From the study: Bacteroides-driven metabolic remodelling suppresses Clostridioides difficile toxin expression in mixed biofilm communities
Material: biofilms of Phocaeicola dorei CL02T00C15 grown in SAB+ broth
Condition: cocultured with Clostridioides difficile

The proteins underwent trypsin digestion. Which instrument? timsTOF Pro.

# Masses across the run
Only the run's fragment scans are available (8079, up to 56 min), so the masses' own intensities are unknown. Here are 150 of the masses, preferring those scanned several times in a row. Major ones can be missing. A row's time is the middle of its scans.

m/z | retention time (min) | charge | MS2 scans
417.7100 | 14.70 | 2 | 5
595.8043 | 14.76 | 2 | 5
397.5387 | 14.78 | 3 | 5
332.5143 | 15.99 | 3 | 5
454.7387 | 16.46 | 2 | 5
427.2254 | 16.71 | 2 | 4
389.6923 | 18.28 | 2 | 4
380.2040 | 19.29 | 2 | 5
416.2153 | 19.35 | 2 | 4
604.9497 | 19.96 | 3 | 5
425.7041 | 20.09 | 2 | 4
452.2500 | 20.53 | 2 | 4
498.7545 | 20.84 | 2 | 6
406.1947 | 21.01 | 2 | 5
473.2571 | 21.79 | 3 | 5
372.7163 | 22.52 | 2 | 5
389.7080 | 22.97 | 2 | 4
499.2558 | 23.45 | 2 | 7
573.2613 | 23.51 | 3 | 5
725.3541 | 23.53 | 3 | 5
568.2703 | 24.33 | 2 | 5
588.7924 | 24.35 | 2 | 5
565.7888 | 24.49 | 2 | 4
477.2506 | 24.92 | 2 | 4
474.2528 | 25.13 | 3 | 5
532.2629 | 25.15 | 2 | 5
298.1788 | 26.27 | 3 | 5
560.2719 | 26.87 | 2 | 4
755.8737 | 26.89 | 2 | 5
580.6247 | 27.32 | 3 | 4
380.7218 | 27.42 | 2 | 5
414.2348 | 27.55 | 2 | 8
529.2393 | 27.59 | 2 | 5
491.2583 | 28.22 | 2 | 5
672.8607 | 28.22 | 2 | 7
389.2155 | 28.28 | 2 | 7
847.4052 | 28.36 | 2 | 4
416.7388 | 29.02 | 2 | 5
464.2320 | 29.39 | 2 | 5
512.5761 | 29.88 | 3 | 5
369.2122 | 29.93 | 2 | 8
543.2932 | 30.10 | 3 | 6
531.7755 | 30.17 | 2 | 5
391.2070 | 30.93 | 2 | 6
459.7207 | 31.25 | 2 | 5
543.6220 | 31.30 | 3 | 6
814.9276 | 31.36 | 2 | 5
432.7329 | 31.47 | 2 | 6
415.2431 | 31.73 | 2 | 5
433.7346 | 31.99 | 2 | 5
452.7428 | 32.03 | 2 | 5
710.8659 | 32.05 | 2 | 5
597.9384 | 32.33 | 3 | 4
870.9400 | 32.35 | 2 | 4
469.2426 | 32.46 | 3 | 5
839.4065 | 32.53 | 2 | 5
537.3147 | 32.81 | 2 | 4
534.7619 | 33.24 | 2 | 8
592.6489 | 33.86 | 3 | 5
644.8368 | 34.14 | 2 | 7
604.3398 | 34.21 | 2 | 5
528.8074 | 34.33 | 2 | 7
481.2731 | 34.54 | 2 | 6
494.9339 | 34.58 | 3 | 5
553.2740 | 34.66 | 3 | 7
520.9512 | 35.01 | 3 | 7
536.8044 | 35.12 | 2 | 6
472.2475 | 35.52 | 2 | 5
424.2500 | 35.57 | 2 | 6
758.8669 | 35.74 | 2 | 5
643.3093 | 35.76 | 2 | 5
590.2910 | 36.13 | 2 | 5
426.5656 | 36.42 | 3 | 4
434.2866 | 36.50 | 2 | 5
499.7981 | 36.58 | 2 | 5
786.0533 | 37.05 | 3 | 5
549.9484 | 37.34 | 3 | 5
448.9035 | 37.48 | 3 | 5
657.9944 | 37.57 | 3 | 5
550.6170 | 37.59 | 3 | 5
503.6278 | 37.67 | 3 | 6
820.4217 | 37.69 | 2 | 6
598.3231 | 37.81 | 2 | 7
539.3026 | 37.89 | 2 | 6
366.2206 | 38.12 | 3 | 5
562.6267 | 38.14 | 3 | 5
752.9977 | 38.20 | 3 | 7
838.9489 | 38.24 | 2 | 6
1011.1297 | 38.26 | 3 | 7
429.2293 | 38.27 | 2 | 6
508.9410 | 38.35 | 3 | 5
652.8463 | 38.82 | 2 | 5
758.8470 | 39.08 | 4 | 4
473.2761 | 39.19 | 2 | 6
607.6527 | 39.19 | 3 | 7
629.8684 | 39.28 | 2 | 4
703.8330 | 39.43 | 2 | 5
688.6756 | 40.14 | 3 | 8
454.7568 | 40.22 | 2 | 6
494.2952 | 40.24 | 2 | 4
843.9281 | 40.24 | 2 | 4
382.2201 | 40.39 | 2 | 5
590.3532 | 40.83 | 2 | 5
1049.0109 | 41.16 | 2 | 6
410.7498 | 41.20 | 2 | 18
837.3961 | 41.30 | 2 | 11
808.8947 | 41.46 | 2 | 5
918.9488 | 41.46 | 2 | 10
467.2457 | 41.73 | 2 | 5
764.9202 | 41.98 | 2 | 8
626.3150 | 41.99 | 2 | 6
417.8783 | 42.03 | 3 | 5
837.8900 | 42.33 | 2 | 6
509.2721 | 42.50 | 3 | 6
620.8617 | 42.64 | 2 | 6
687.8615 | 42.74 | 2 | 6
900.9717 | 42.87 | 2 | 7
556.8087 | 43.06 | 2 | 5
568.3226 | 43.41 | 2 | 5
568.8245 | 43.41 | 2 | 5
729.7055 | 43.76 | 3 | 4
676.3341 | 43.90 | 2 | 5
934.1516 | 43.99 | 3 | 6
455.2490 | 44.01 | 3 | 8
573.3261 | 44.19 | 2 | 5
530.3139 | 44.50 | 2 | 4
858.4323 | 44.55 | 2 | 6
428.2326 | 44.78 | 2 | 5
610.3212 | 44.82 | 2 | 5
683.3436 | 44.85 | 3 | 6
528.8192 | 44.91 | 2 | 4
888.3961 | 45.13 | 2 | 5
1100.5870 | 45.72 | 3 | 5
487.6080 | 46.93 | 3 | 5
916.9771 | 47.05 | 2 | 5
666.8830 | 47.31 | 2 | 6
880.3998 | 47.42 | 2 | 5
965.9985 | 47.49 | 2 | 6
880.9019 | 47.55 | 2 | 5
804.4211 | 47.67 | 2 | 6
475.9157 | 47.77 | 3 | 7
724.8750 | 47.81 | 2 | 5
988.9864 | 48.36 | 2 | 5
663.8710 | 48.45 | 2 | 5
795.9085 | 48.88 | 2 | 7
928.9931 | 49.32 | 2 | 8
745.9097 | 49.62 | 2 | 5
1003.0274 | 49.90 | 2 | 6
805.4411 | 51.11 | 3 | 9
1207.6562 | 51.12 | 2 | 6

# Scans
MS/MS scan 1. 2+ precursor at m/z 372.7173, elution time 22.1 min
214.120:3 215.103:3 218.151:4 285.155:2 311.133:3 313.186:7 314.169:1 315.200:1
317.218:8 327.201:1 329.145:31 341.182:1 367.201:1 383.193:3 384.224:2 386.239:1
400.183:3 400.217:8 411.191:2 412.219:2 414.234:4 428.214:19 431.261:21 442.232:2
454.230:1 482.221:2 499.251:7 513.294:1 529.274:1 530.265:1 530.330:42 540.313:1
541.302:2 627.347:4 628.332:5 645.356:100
Top hit: VDVNVAK
Posterior probability: 0.99
From: Uncharacterized protein (CE91St7_28620, A0A076J3A5)
Peak assignments: 214.120 = internal-VN | 215.103 = b2 | 218.151 = y2 | 285.155 = internal-NVA | 313.186 = internal-VNV | 314.169 = b3 | 317.218 = y3 | 329.145 = internal-DVN | 384.224 = internal-VNVA | 400.217 = a4 | 411.191 = b4-NH3 | 414.234 = y4-NH3 | 428.214 = b4 | 431.261 = y4 | 530.330 = y5 | 627.347 = y6-H2O | 628.332 = y6-NH3 | 645.356 = y6

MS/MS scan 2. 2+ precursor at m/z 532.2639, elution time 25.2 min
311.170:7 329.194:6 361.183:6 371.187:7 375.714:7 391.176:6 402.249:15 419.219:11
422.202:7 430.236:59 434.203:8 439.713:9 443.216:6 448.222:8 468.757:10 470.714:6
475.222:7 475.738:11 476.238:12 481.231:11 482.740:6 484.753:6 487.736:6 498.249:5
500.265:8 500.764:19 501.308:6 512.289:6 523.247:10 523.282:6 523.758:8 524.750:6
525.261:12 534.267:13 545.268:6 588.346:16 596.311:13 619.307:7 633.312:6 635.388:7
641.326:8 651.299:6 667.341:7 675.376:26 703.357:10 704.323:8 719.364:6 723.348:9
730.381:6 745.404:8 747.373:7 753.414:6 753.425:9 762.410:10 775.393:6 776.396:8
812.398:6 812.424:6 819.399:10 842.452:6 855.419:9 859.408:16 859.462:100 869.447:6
Top hit: GM[+15.9949]PSSSVLGGR
Posterior probability: 0.99
From: Type VI secretion system needle protein Hcp (DWW04_19300, A0A076IVQ2)
Peak assignments: 402.249 = y4 | 430.236 = y9²⁺ | 500.265 = precursor-CH4SO²⁺ | 501.308 = y5 | 588.346 = y6 | 675.376 = y7 | 762.410 = y8 | 859.462 = y9

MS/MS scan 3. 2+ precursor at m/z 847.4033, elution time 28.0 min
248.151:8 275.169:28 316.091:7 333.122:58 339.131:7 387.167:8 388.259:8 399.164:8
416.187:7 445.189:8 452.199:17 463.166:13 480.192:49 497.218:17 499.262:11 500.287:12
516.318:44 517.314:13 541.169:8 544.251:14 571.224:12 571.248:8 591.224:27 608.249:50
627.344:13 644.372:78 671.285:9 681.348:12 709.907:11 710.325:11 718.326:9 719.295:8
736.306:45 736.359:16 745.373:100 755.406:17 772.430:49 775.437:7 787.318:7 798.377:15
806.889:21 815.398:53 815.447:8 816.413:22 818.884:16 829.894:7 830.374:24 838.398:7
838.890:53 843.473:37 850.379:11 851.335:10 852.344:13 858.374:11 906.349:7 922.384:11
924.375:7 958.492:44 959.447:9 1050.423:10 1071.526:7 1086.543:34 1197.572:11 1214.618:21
Top hit: GM[+15.9949]QFQQDAQQQLQK
Posterior probability: 0.99
From: OmpH family outer membrane protein (FSA04_16420, A0A5C6K6X2)
Peak assignments: 275.169 = y2 | 316.091 = b3-NH3 | 333.122 = b3 | 388.259 = y3 | 452.199 = a4 | 463.166 = b4-NH3 | 480.192 = b4 | 516.318 = y4 | 544.251 = b5-CH4SO | 591.224 = b5-NH3 | 608.249 = b5 | 627.344 = y5-NH3 | 644.372 = y5 | 681.348 = y11²⁺ | 719.295 = b6-NH3 | 736.306 = b6 | 736.359 = y12-H2O²⁺ | 745.373 = y12²⁺ | 755.406 = y6-NH3 | 772.430 = y6 | 815.398 = precursor-CH4SO²⁺ | 818.884 = y13²⁺ | 838.398 = precursor-H2O²⁺ | 838.890 = precursor-NH3²⁺ | 843.473 = y7 | 851.335 = b7 | 858.374 = b8-CH4SO | 922.384 = b8 | 958.492 = y8 | 1050.423 = b9 | 1086.543 = y9 | 1197.572 = y10-NH3 | 1214.618 = y10

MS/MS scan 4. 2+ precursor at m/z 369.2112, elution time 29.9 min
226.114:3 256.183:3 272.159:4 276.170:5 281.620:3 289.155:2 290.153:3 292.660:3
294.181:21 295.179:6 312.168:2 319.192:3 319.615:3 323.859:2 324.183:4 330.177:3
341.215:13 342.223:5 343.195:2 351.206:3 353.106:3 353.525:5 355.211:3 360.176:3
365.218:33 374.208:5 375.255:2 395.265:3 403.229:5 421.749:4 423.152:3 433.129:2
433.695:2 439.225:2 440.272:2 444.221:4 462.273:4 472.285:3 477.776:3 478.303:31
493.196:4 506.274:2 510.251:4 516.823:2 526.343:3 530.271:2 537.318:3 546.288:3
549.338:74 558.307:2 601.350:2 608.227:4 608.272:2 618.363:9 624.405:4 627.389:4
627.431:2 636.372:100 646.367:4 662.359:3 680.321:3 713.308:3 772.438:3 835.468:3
Top hit: TSALAFK
Posterior probability: 0.99
From: Elongation factor G (fusA, A0A076IXG3)
Peak assignments: 272.159 = internal-SAL | 276.170 = y2-H2O | 294.181 = y2 | 343.195 = internal-SALA | 365.218 = y3 | 478.303 = y4 | 549.338 = y5 | 618.363 = y6-H2O | 636.372 = y6

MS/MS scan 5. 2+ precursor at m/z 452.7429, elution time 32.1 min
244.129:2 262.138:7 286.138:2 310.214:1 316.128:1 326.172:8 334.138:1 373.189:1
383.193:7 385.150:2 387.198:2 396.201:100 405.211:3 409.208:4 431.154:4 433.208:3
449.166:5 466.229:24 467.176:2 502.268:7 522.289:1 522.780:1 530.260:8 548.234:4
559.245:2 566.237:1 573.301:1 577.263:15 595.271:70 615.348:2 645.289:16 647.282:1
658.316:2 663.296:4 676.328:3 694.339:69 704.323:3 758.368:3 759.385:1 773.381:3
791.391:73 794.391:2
Top hit: IPVEGFDK
Posterior probability: 0.99
From: Heme-binding protein (E1I98_05670, A0A4R4H8T5)
Peak assignments: 244.129 = y2-H2O | 262.138 = y2 | 286.138 = internal-VEG | 310.214 = b3 | 316.128 = internal-EGF-H2O | 326.172 = internal-PVE | 334.138 = internal-EGF | 383.193 = internal-PVEG | 387.198 = y7-H2O²⁺ | 396.201 = y7²⁺ | 409.208 = y3 | 433.208 = internal-VEGF | 449.166 = internal-EGFD | 466.229 = y4 | 530.260 = internal-PVEGF | 577.263 = y5-H2O | 595.271 = y5 | 645.289 = internal-PVEGFD | 676.328 = y6-H2O | 694.339 = y6 | 758.368 = b7 | 773.381 = y7-H2O | 791.391 = y7

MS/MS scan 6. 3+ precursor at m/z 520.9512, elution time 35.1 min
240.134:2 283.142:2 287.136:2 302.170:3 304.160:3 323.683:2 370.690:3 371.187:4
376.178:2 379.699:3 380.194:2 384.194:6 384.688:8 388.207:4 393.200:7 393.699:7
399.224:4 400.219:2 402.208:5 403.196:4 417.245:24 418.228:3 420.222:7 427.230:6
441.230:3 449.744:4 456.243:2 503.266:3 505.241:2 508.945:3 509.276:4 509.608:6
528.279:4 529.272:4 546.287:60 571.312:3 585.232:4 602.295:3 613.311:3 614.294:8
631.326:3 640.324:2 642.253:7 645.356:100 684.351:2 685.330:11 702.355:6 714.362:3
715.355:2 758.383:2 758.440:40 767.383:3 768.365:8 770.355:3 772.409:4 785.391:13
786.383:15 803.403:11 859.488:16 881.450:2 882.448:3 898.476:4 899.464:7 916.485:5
Top hit: QKYPNATIVEIER
Posterior probability: 0.99
From: Putative beta-lactamase-inhibitor-like PepSY-like domain-containing protein (E1I98_17580, A0A4R4GDZ2)
Peak assignments: 240.134 = b2-NH3 | 283.142 = internal-PNA | 287.136 = y2-NH3 | 304.160 = y2 | 393.200 = b7-H2O²⁺ | 400.219 = y3-NH3 | 402.208 = b7²⁺ | 403.196 = b3-NH3 | 417.245 = y3 | 420.222 = b3 | 449.744 = b8-H2O²⁺ | 528.279 = y4-H2O | 546.287 = y4 | 571.312 = y10²⁺ | 613.311 = b5-H2O | 614.294 = b5-NH3 | 631.326 = b5 | 645.356 = y5 | 684.351 = b6-H2O | 685.330 = b6-NH3 | 702.355 = b6 | 758.440 = y6 | 785.391 = b7-H2O | 786.383 = b7-NH3 | 803.403 = b7 | 859.488 = y7 | 898.476 = b8-H2O | 899.464 = b8-NH3 | 916.485 = b8

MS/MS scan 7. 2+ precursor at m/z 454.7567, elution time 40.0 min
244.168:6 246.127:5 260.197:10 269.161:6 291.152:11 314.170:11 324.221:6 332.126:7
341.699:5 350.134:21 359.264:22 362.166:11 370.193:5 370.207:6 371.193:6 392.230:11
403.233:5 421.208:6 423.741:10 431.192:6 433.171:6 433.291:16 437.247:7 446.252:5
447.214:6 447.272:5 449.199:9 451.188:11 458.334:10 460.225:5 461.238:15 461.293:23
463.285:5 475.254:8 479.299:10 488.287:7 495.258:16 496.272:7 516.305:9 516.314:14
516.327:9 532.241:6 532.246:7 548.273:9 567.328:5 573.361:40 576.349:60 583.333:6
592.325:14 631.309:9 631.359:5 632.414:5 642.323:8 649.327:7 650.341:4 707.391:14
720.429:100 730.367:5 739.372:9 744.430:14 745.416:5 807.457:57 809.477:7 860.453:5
Top hit: TSFDVVLK
Posterior probability: 0.99
From: Large ribosomal subunit protein bL12 (rplL, A0A076IUH2)
Peak assignments: 260.197 = y2 | 314.170 = internal-DVV | 332.126 = internal-SFD-H2O | 350.134 = internal-SFD | 359.264 = y3 | 433.171 = b4-H2O | 446.252 = precursor-NH3²⁺ | 451.188 = b4 | 458.334 = y4 | 461.238 = internal-FDVV | 532.241 = b5-H2O | 573.361 = y5 | 631.309 = b6-H2O | 649.327 = b6 | 720.429 = y6 | 807.457 = y7

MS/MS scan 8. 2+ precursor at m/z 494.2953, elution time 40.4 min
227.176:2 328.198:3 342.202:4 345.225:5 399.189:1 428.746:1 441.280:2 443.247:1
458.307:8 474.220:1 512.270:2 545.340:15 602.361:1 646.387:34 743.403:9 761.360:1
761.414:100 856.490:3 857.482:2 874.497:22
Top hit: LLDTSLGLR
Posterior probability: 0.99
From: FimB/Mfa2 family fimbrial subunit (CE91St7_02460, A0AA37NHA8)
Peak assignments: 227.176 = b2 | 328.198 = y3-NH3 | 342.202 = b3 | 345.225 = y3 | 428.746 = y8-H2O²⁺ | 441.280 = y4-NH3 | 443.247 = b4 | 458.307 = y4 | 512.270 = b5-H2O | 545.340 = y5 | 646.387 = y6 | 743.403 = y7-H2O | 761.414 = y7 | 856.490 = y8-H2O | 874.497 = y8

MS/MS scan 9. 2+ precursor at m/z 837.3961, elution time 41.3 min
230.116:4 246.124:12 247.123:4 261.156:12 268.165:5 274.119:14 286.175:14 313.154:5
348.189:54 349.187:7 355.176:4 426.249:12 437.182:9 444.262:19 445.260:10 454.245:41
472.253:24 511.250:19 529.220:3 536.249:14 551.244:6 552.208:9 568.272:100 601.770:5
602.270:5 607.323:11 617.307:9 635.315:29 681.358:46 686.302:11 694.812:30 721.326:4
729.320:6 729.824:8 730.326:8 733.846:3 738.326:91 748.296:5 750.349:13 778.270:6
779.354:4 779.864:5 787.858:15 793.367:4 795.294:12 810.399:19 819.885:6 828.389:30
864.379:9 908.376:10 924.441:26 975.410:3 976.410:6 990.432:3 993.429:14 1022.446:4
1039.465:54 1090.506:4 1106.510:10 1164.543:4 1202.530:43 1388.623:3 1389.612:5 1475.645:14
Top hit: VVSWYDNEIGYSNK
Posterior probability: 0.99
From: Glyceraldehyde-3-phosphate dehydrogenase (gap, A0A076J4V9)
Peak assignments: 246.124 = internal-SW-CO | 261.156 = y2 | 268.165 = b3-H2O | 274.119 = internal-SW | 286.175 = b3 | 348.189 = y3 | 437.182 = internal-SWY | 444.262 = a4 | 454.245 = b4-H2O | 472.253 = b4 | 511.250 = y4 | 536.249 = internal-VSWY | 551.244 = y5-NH3 | 552.208 = internal-SWYD | 568.272 = y5 | 601.770 = y10²⁺ | 602.270 = y10²⁺ M+1 | 607.323 = a5 | 617.307 = b5-H2O | 635.315 = b5 | 681.358 = y6 | 686.302 = y11-NH3²⁺ | 694.812 = y11²⁺ | 729.320 = y12-H2O²⁺ | 729.824 = y12-H2O²⁺ M+1 | 730.326 = y12-H2O²⁺ M+2 | 738.326 = y12²⁺ | 750.349 = b6 | 779.354 = y13-NH3²⁺ | 787.858 = y13²⁺ | 793.367 = y7-NH3 | 810.399 = y7 | 828.389 = precursor-H2O²⁺ | 864.379 = b7 | 924.441 = y8 | 975.410 = b8-H2O | 976.410 = b8-NH3 | 993.429 = b8 | 1022.446 = y9-NH3 | 1039.465 = y9 | 1106.510 = b9 | 1202.530 = y10 | 1388.623 = y11 | 1475.645 = y12

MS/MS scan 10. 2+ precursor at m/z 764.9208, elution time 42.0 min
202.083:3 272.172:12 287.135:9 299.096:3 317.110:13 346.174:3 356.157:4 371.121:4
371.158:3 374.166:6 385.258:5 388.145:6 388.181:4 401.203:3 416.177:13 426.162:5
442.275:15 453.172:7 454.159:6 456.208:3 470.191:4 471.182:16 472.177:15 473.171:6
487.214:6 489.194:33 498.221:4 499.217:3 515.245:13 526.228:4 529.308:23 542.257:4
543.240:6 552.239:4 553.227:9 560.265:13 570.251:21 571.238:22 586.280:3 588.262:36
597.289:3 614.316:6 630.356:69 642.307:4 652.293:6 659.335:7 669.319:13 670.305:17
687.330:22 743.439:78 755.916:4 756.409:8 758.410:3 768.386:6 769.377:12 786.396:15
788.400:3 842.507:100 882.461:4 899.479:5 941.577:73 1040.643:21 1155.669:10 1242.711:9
Top hit: TANSDVVVITSGIPR
Posterior probability: 0.99
From: Malate dehydrogenase (mdh, A0A076IW52)
Peak assignments: 202.083 = internal-NS | 272.172 = y2 | 287.135 = b3 | 299.096 = internal-NSD-H2O | 317.110 = internal-NSD | 346.174 = a4 | 356.157 = b4-H2O | 374.166 = b4 | 385.258 = y3 | 388.145 = internal-ANSD | 401.203 = internal-SDVV | 416.177 = internal-NSDV | 442.275 = y4 | 471.182 = b5-H2O | 489.194 = b5 | 529.308 = y5 | 560.265 = a6 | 570.251 = b6-H2O | 571.238 = b6-NH3 | 588.262 = b6 | 630.356 = y6 | 659.335 = a7 | 669.319 = b7-H2O | 670.305 = b7-NH3 | 687.330 = b7 | 743.439 = y7 | 755.916 = precursor-H2O²⁺ | 756.409 = precursor-NH3²⁺ | 768.386 = b8-H2O | 769.377 = b8-NH3 | 786.396 = b8 | 842.507 = y8 | 882.461 = b9-NH3 | 899.479 = b9 | 941.577 = y9 | 1040.643 = y10 | 1155.669 = y11 | 1242.711 = y12

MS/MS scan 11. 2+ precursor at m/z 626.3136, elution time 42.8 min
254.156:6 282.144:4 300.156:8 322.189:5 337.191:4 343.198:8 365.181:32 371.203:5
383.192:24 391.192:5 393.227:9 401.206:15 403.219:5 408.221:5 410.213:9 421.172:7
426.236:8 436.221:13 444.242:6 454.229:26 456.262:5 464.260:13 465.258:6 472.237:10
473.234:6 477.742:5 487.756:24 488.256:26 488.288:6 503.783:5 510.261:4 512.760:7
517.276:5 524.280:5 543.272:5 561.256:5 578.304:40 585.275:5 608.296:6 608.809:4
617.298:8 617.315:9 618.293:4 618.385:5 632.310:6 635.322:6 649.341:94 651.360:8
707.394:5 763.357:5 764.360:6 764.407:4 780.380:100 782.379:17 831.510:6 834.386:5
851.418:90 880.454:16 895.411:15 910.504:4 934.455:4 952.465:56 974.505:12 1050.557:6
Top hit: EGLTAMANAAFR
Posterior probability: 0.99
From: Fumarate hydratase class I (CE91St7_21190, A0A076IRW1)
Peak assignments: 282.144 = b3-H2O | 300.156 = b3 | 322.189 = y2 | 343.198 = internal-GLTA | 383.192 = b4-H2O | 393.227 = y3 | 401.206 = b4 | 444.242 = a5 | 454.229 = b5-H2O | 464.260 = y4 | 472.237 = b5 | 578.304 = y5 | 585.275 = b6-H2O | 632.310 = y6-NH3 | 649.341 = y6 | 763.357 = y7-NH3 | 780.380 = y7 | 834.386 = y8-NH3 | 851.418 = y8 | 934.455 = y9-H2O | 952.465 = y9

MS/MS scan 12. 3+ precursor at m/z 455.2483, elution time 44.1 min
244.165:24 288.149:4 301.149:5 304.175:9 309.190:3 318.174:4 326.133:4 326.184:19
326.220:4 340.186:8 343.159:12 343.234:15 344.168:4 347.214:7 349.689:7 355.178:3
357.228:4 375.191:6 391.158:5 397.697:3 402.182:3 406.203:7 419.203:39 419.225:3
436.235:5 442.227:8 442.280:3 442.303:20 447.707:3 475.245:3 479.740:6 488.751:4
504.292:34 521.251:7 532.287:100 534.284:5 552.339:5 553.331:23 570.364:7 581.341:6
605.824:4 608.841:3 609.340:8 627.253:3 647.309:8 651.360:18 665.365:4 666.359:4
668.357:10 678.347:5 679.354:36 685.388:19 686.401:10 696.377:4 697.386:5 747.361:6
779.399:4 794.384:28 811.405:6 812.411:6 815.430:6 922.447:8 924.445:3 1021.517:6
Top hit: FRDIFDQVVPK
Posterior probability: 0.99
From: NigD-like C-terminal beta sandwich domain-containing protein (CE91St7_28160, A0A076IR86)
Peak assignments: 244.165 = y2 | 304.175 = b2 | 340.186 = b5²⁺ | 343.159 = internal-DQV | 343.234 = y3 | 397.697 = b6²⁺ | 402.182 = b3-NH3 | 419.203 = b3 | 442.227 = internal-DQVV | 442.303 = y4 | 504.292 = a4 | 532.287 = b4 | 553.331 = y5-NH3 | 570.364 = y5 | 608.841 = y10²⁺ | 651.360 = a5 | 668.357 = y6-NH3 | 679.354 = b5 | 685.388 = y6 | 794.384 = b6 | 815.430 = y7-NH3 | 922.447 = b7 | 1021.517 = b8

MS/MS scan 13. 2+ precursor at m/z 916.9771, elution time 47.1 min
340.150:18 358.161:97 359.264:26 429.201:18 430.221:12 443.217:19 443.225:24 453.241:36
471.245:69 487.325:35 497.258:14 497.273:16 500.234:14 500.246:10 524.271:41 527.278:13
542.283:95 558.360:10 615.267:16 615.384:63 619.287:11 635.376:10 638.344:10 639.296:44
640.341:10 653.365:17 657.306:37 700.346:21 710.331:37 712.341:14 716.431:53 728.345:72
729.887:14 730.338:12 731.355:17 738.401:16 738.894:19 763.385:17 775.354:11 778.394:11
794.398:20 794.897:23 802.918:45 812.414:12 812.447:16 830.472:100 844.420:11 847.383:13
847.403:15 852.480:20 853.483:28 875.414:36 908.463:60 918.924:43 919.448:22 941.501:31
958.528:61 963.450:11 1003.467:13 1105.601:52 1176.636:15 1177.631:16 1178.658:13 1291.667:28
Top hit: EVELADAFQNTGAQLVK
Posterior probability: 0.99
From: Chaperonin GroEL (groL, A0A076J079)
Peak assignments: 340.150 = b3-H2O | 358.161 = b3 | 359.264 = y3 | 429.201 = internal-ELAD | 471.245 = b4 | 487.325 = y4 | 524.271 = b5-H2O | 542.283 = b5 | 558.360 = y5 | 615.384 = y6 | 639.296 = b6-H2O | 657.306 = b6 | 700.346 = a7 | 710.331 = b7-H2O | 716.431 = y7 | 728.345 = b7 | 729.887 = y14-NH3²⁺ | 738.401 = y14²⁺ | 794.398 = y15-NH3²⁺ | 794.897 = y15-NH3²⁺ M+1 | 802.918 = y15²⁺ | 830.472 = y8 | 875.414 = b8 | 908.463 = precursor-NH3²⁺ | 941.501 = y9-NH3 | 958.528 = y9 | 1003.467 = b9 | 1105.601 = y10 | 1176.636 = y11 | 1177.631 = y11 M+1 | 1291.667 = y12

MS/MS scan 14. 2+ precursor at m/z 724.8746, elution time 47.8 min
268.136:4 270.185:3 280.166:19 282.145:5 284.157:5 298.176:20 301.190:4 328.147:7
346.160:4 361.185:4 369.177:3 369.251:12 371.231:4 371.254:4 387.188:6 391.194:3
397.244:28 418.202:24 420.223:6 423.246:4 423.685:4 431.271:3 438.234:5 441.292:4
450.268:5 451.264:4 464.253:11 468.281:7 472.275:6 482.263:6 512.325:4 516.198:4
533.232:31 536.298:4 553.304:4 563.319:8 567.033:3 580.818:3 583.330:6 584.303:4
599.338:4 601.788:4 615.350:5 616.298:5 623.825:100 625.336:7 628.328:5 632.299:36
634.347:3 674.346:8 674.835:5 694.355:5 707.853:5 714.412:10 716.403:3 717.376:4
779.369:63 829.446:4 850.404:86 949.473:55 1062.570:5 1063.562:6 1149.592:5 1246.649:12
Top hit: TTPSIVAFVDGGER
Posterior probability: 0.99
From: Chaperone protein DnaK (dnaK, A0A076IPJ1)
Peak assignments: 280.166 = internal-PSI-H2O | 282.145 = b3-H2O | 298.176 = internal-PSI | 361.185 = y3 | 369.177 = b4-H2O | 371.231 = internal-SIVA | 387.188 = b4 | 397.244 = internal-PSIV | 418.202 = y4 | 468.281 = internal-PSIVA | 482.263 = b5-H2O | 533.232 = y5 | 599.338 = b6 | 615.350 = internal-PSIVAF | 623.825 = y12²⁺ | 632.299 = y6 | 674.346 = y13²⁺ | 779.369 = y7 | 850.404 = y8 | 949.473 = y9 | 1062.570 = y10 | 1149.592 = y11 | 1246.649 = y12

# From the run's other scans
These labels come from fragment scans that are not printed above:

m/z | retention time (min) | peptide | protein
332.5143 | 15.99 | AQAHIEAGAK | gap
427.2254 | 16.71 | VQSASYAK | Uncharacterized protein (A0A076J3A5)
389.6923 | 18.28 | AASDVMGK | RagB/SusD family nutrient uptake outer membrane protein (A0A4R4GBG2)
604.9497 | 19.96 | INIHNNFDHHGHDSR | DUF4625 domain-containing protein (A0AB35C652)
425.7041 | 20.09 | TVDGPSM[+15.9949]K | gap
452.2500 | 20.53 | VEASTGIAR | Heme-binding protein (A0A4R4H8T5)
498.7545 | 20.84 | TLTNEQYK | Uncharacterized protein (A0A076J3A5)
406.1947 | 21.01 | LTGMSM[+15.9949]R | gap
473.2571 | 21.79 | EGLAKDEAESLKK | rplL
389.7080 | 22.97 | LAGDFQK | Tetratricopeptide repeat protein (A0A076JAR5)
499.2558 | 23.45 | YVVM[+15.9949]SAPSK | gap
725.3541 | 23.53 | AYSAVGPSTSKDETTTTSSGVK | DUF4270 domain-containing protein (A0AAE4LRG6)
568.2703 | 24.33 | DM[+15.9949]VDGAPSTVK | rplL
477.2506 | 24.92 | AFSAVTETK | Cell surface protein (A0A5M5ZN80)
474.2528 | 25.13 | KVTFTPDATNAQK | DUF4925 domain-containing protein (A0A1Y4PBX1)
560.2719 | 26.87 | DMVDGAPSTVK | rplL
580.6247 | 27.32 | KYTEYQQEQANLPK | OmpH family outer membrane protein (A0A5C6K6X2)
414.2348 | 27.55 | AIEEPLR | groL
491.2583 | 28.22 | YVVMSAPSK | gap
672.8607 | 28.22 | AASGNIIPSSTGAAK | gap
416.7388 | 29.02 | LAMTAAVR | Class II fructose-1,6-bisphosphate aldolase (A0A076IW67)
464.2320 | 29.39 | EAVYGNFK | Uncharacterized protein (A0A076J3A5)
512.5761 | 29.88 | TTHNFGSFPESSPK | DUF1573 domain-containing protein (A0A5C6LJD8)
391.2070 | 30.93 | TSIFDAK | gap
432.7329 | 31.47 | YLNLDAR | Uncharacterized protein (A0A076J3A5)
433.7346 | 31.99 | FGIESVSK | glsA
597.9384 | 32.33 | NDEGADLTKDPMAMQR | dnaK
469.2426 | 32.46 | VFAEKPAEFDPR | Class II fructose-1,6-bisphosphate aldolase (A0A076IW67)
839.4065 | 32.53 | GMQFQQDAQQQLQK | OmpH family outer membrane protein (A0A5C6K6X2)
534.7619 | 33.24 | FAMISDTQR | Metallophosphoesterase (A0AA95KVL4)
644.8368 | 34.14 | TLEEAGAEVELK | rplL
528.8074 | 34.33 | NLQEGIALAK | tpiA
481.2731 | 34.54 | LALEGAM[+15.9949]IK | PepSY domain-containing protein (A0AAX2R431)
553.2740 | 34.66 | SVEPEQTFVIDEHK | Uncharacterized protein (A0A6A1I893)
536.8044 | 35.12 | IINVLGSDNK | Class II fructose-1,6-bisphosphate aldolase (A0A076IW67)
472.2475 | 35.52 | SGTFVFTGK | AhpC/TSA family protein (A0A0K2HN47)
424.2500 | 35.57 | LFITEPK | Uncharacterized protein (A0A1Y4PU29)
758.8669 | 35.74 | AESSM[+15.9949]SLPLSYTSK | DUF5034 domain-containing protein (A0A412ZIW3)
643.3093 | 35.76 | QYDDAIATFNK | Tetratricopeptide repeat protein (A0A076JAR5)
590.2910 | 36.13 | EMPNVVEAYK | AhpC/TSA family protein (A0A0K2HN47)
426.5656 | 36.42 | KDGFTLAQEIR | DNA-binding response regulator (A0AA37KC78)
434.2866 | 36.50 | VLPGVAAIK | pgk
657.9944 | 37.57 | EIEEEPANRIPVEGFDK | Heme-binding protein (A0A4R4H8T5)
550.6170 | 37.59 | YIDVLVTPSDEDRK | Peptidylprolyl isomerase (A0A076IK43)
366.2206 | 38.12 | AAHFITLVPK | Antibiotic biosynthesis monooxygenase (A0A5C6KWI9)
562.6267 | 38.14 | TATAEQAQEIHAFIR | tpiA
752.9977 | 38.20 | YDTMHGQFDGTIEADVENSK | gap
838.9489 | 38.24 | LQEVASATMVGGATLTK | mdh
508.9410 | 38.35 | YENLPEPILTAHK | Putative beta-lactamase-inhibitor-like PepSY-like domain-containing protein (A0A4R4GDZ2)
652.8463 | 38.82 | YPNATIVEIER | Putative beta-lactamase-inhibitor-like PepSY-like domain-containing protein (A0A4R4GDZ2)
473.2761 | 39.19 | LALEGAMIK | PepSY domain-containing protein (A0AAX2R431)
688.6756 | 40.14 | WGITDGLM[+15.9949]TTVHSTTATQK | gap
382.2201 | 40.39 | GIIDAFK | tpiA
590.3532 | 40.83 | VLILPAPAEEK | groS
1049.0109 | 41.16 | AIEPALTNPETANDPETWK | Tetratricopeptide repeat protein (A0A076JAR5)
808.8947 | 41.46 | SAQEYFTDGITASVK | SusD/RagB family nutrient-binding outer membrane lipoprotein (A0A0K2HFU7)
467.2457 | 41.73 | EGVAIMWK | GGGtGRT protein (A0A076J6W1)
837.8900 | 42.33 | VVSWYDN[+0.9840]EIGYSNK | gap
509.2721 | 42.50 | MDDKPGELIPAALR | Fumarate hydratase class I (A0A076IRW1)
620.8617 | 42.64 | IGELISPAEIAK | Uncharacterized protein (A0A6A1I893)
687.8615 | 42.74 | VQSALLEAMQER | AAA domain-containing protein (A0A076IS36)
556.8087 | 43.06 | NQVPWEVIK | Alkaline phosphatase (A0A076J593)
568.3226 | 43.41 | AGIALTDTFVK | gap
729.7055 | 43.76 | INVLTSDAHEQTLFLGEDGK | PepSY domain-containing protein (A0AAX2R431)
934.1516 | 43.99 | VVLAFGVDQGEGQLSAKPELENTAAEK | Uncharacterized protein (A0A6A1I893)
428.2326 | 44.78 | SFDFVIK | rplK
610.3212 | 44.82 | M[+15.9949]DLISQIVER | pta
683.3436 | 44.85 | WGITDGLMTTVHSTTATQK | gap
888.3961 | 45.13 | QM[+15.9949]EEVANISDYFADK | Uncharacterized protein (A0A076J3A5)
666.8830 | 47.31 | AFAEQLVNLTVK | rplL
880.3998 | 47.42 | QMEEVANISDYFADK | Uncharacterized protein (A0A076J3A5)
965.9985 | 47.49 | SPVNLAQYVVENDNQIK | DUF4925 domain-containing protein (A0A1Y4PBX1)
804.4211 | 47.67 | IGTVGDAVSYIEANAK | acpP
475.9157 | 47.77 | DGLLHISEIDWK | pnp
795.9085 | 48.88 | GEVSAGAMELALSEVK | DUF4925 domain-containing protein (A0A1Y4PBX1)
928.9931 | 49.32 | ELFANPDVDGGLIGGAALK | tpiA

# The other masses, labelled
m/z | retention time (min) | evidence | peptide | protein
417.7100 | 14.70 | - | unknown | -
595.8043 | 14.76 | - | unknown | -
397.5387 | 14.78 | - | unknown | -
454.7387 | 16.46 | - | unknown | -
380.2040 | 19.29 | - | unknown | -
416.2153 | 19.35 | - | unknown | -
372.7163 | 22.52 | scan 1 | VDVNVAK | Uncharacterized protein (A0A076J3A5)
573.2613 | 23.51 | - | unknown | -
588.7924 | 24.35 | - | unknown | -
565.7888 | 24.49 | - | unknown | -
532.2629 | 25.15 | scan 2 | GM[+15.9949]PSSSVLGGR | Type VI secretion system needle protein Hcp (A0A076IVQ2)
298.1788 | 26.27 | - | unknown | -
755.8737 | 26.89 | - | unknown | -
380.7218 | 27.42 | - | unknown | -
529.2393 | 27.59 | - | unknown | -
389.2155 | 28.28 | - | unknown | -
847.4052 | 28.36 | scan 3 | GM[+15.9949]QFQQDAQQQLQK | OmpH family outer membrane protein (A0A5C6K6X2)
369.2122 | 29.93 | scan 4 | TSALAFK | fusA
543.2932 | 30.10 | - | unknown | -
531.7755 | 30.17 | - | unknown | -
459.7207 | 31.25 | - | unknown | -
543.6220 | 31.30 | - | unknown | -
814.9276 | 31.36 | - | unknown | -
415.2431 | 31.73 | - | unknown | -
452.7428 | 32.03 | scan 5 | IPVEGFDK | Heme-binding protein (A0A4R4H8T5)
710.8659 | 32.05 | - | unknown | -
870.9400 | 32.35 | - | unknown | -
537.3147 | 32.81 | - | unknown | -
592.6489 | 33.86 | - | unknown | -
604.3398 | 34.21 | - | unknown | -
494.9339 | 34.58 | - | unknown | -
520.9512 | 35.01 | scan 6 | QKYPNATIVEIER | Putative beta-lactamase-inhibitor-like PepSY-like domain-containing protein (A0A4R4GDZ2)
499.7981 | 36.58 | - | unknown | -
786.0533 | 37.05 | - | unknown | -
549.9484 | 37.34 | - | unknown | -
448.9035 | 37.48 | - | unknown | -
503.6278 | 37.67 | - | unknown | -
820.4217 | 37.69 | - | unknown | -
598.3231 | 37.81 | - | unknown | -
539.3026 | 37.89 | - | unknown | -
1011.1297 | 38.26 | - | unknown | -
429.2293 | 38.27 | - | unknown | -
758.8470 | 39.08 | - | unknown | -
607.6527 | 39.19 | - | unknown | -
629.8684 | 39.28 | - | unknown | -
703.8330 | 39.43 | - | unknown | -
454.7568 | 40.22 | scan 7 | TSFDVVLK | rplL
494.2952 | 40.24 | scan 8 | LLDTSLGLR | FimB/Mfa2 family fimbrial subunit (A0AA37NHA8)
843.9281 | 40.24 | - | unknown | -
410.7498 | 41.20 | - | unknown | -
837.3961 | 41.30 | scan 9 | VVSWYDNEIGYSNK | gap
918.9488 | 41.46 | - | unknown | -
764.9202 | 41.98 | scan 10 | TANSDVVVITSGIPR | mdh
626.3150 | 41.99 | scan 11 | EGLTAMANAAFR | Fumarate hydratase class I (A0A076IRW1)
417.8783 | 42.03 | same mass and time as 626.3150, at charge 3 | EGLTAMANAAFR | Fumarate hydratase class I (A0A076IRW1)
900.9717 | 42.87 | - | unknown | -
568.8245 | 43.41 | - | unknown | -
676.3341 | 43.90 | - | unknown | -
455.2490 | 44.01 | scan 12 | FRDIFDQVVPK | NigD-like C-terminal beta sandwich domain-containing protein (A0A076IR86)
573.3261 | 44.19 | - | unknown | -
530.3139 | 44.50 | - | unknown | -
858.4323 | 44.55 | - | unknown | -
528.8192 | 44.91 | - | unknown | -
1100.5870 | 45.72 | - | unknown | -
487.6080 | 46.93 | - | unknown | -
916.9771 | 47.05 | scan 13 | EVELADAFQNTGAQLVK | groL
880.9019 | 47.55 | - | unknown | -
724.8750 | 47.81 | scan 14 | TTPSIVAFVDGGER | dnaK
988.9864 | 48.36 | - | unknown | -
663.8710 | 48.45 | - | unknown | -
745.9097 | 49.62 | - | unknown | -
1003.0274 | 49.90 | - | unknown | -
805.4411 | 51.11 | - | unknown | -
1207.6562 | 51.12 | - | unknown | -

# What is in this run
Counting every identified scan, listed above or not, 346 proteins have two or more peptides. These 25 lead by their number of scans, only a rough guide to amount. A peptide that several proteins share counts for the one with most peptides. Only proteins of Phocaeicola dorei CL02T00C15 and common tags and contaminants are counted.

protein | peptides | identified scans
Glyceraldehyde-3-phosphate dehydrogenase (gap, A0A076J4V9) | 15 | 109
Heme-binding protein (E1I98_05670, A0A4R4H8T5) | 18 | 73
DUF4925 domain-containing protein (E1I98_18895, A0A1Y4PBX1) | 15 | 64
Chaperonin GroEL (groL, A0A076J079) | 25 | 63
DUF4270 domain-containing protein (RVH45_03675, A0AAE4LRG6) | 23 | 62
Tetratricopeptide repeat protein (CE91St7_37060, A0A076JAR5) | 21 | 60
Putative beta-lactamase-inhibitor-like PepSY-like domain-containing protein (E1I98_17580, A0A4R4GDZ2) | 15 | 59
Uncharacterized protein (CE91St7_28620, A0A076J3A5) | 12 | 58
Phosphoenolpyruvate carboxykinase (ATP) (pckA, A0A5C6KYV7) | 23 | 57
Chaperone protein DnaK (dnaK, A0A076IPJ1) | 22 | 57
Large ribosomal subunit protein bL12 (rplL, A0A076IUH2) | 10 | 50
Malate dehydrogenase (mdh, A0A076IW52) | 11 | 49
SusD/RagB family nutrient-binding outer membrane lipoprotein (CE91St7_06630, A0A0K2HFU7) | 22 | 43
NigD-like C-terminal beta sandwich domain-containing protein (CE91St7_28160, A0A076IR86) | 14 | 42
OmpH family outer membrane protein (FSA04_16420, A0A5C6K6X2) | 14 | 42
Tetratricopeptide repeat protein (CE91St7_09010, A0AA37KDW6) | 19 | 41
Triosephosphate isomerase (tpiA, A0A5M5ZUY7) | 10 | 41
Phosphoribosylaminoimidazole-succinocarboxamide synthase (purC, A0A5C6LIW6) | 21 | 40
RagB/SusD family nutrient uptake outer membrane protein (E1I98_22265, A0A4R4GBG2) | 21 | 39
Phosphoglycerate kinase (pgk, A0A076J553) | 17 | 36
Class II fructose-1,6-bisphosphate aldolase (CE91St7_19430, A0A076IW67) | 14 | 36
Pyrophosphate--fructose 6-phosphate 1-phosphotransferase (pfp, A0AB35C4Z3) | 15 | 35
Tetratricopeptide repeat protein (DWW04_04920, A0A0K2HKE3) | 12 | 33
Uncharacterized protein (F2Y51_23845, A0A6A1I893) | 6 | 31
Fumarate hydratase class I (CE91St7_21190, A0A076IRW1) | 17 | 30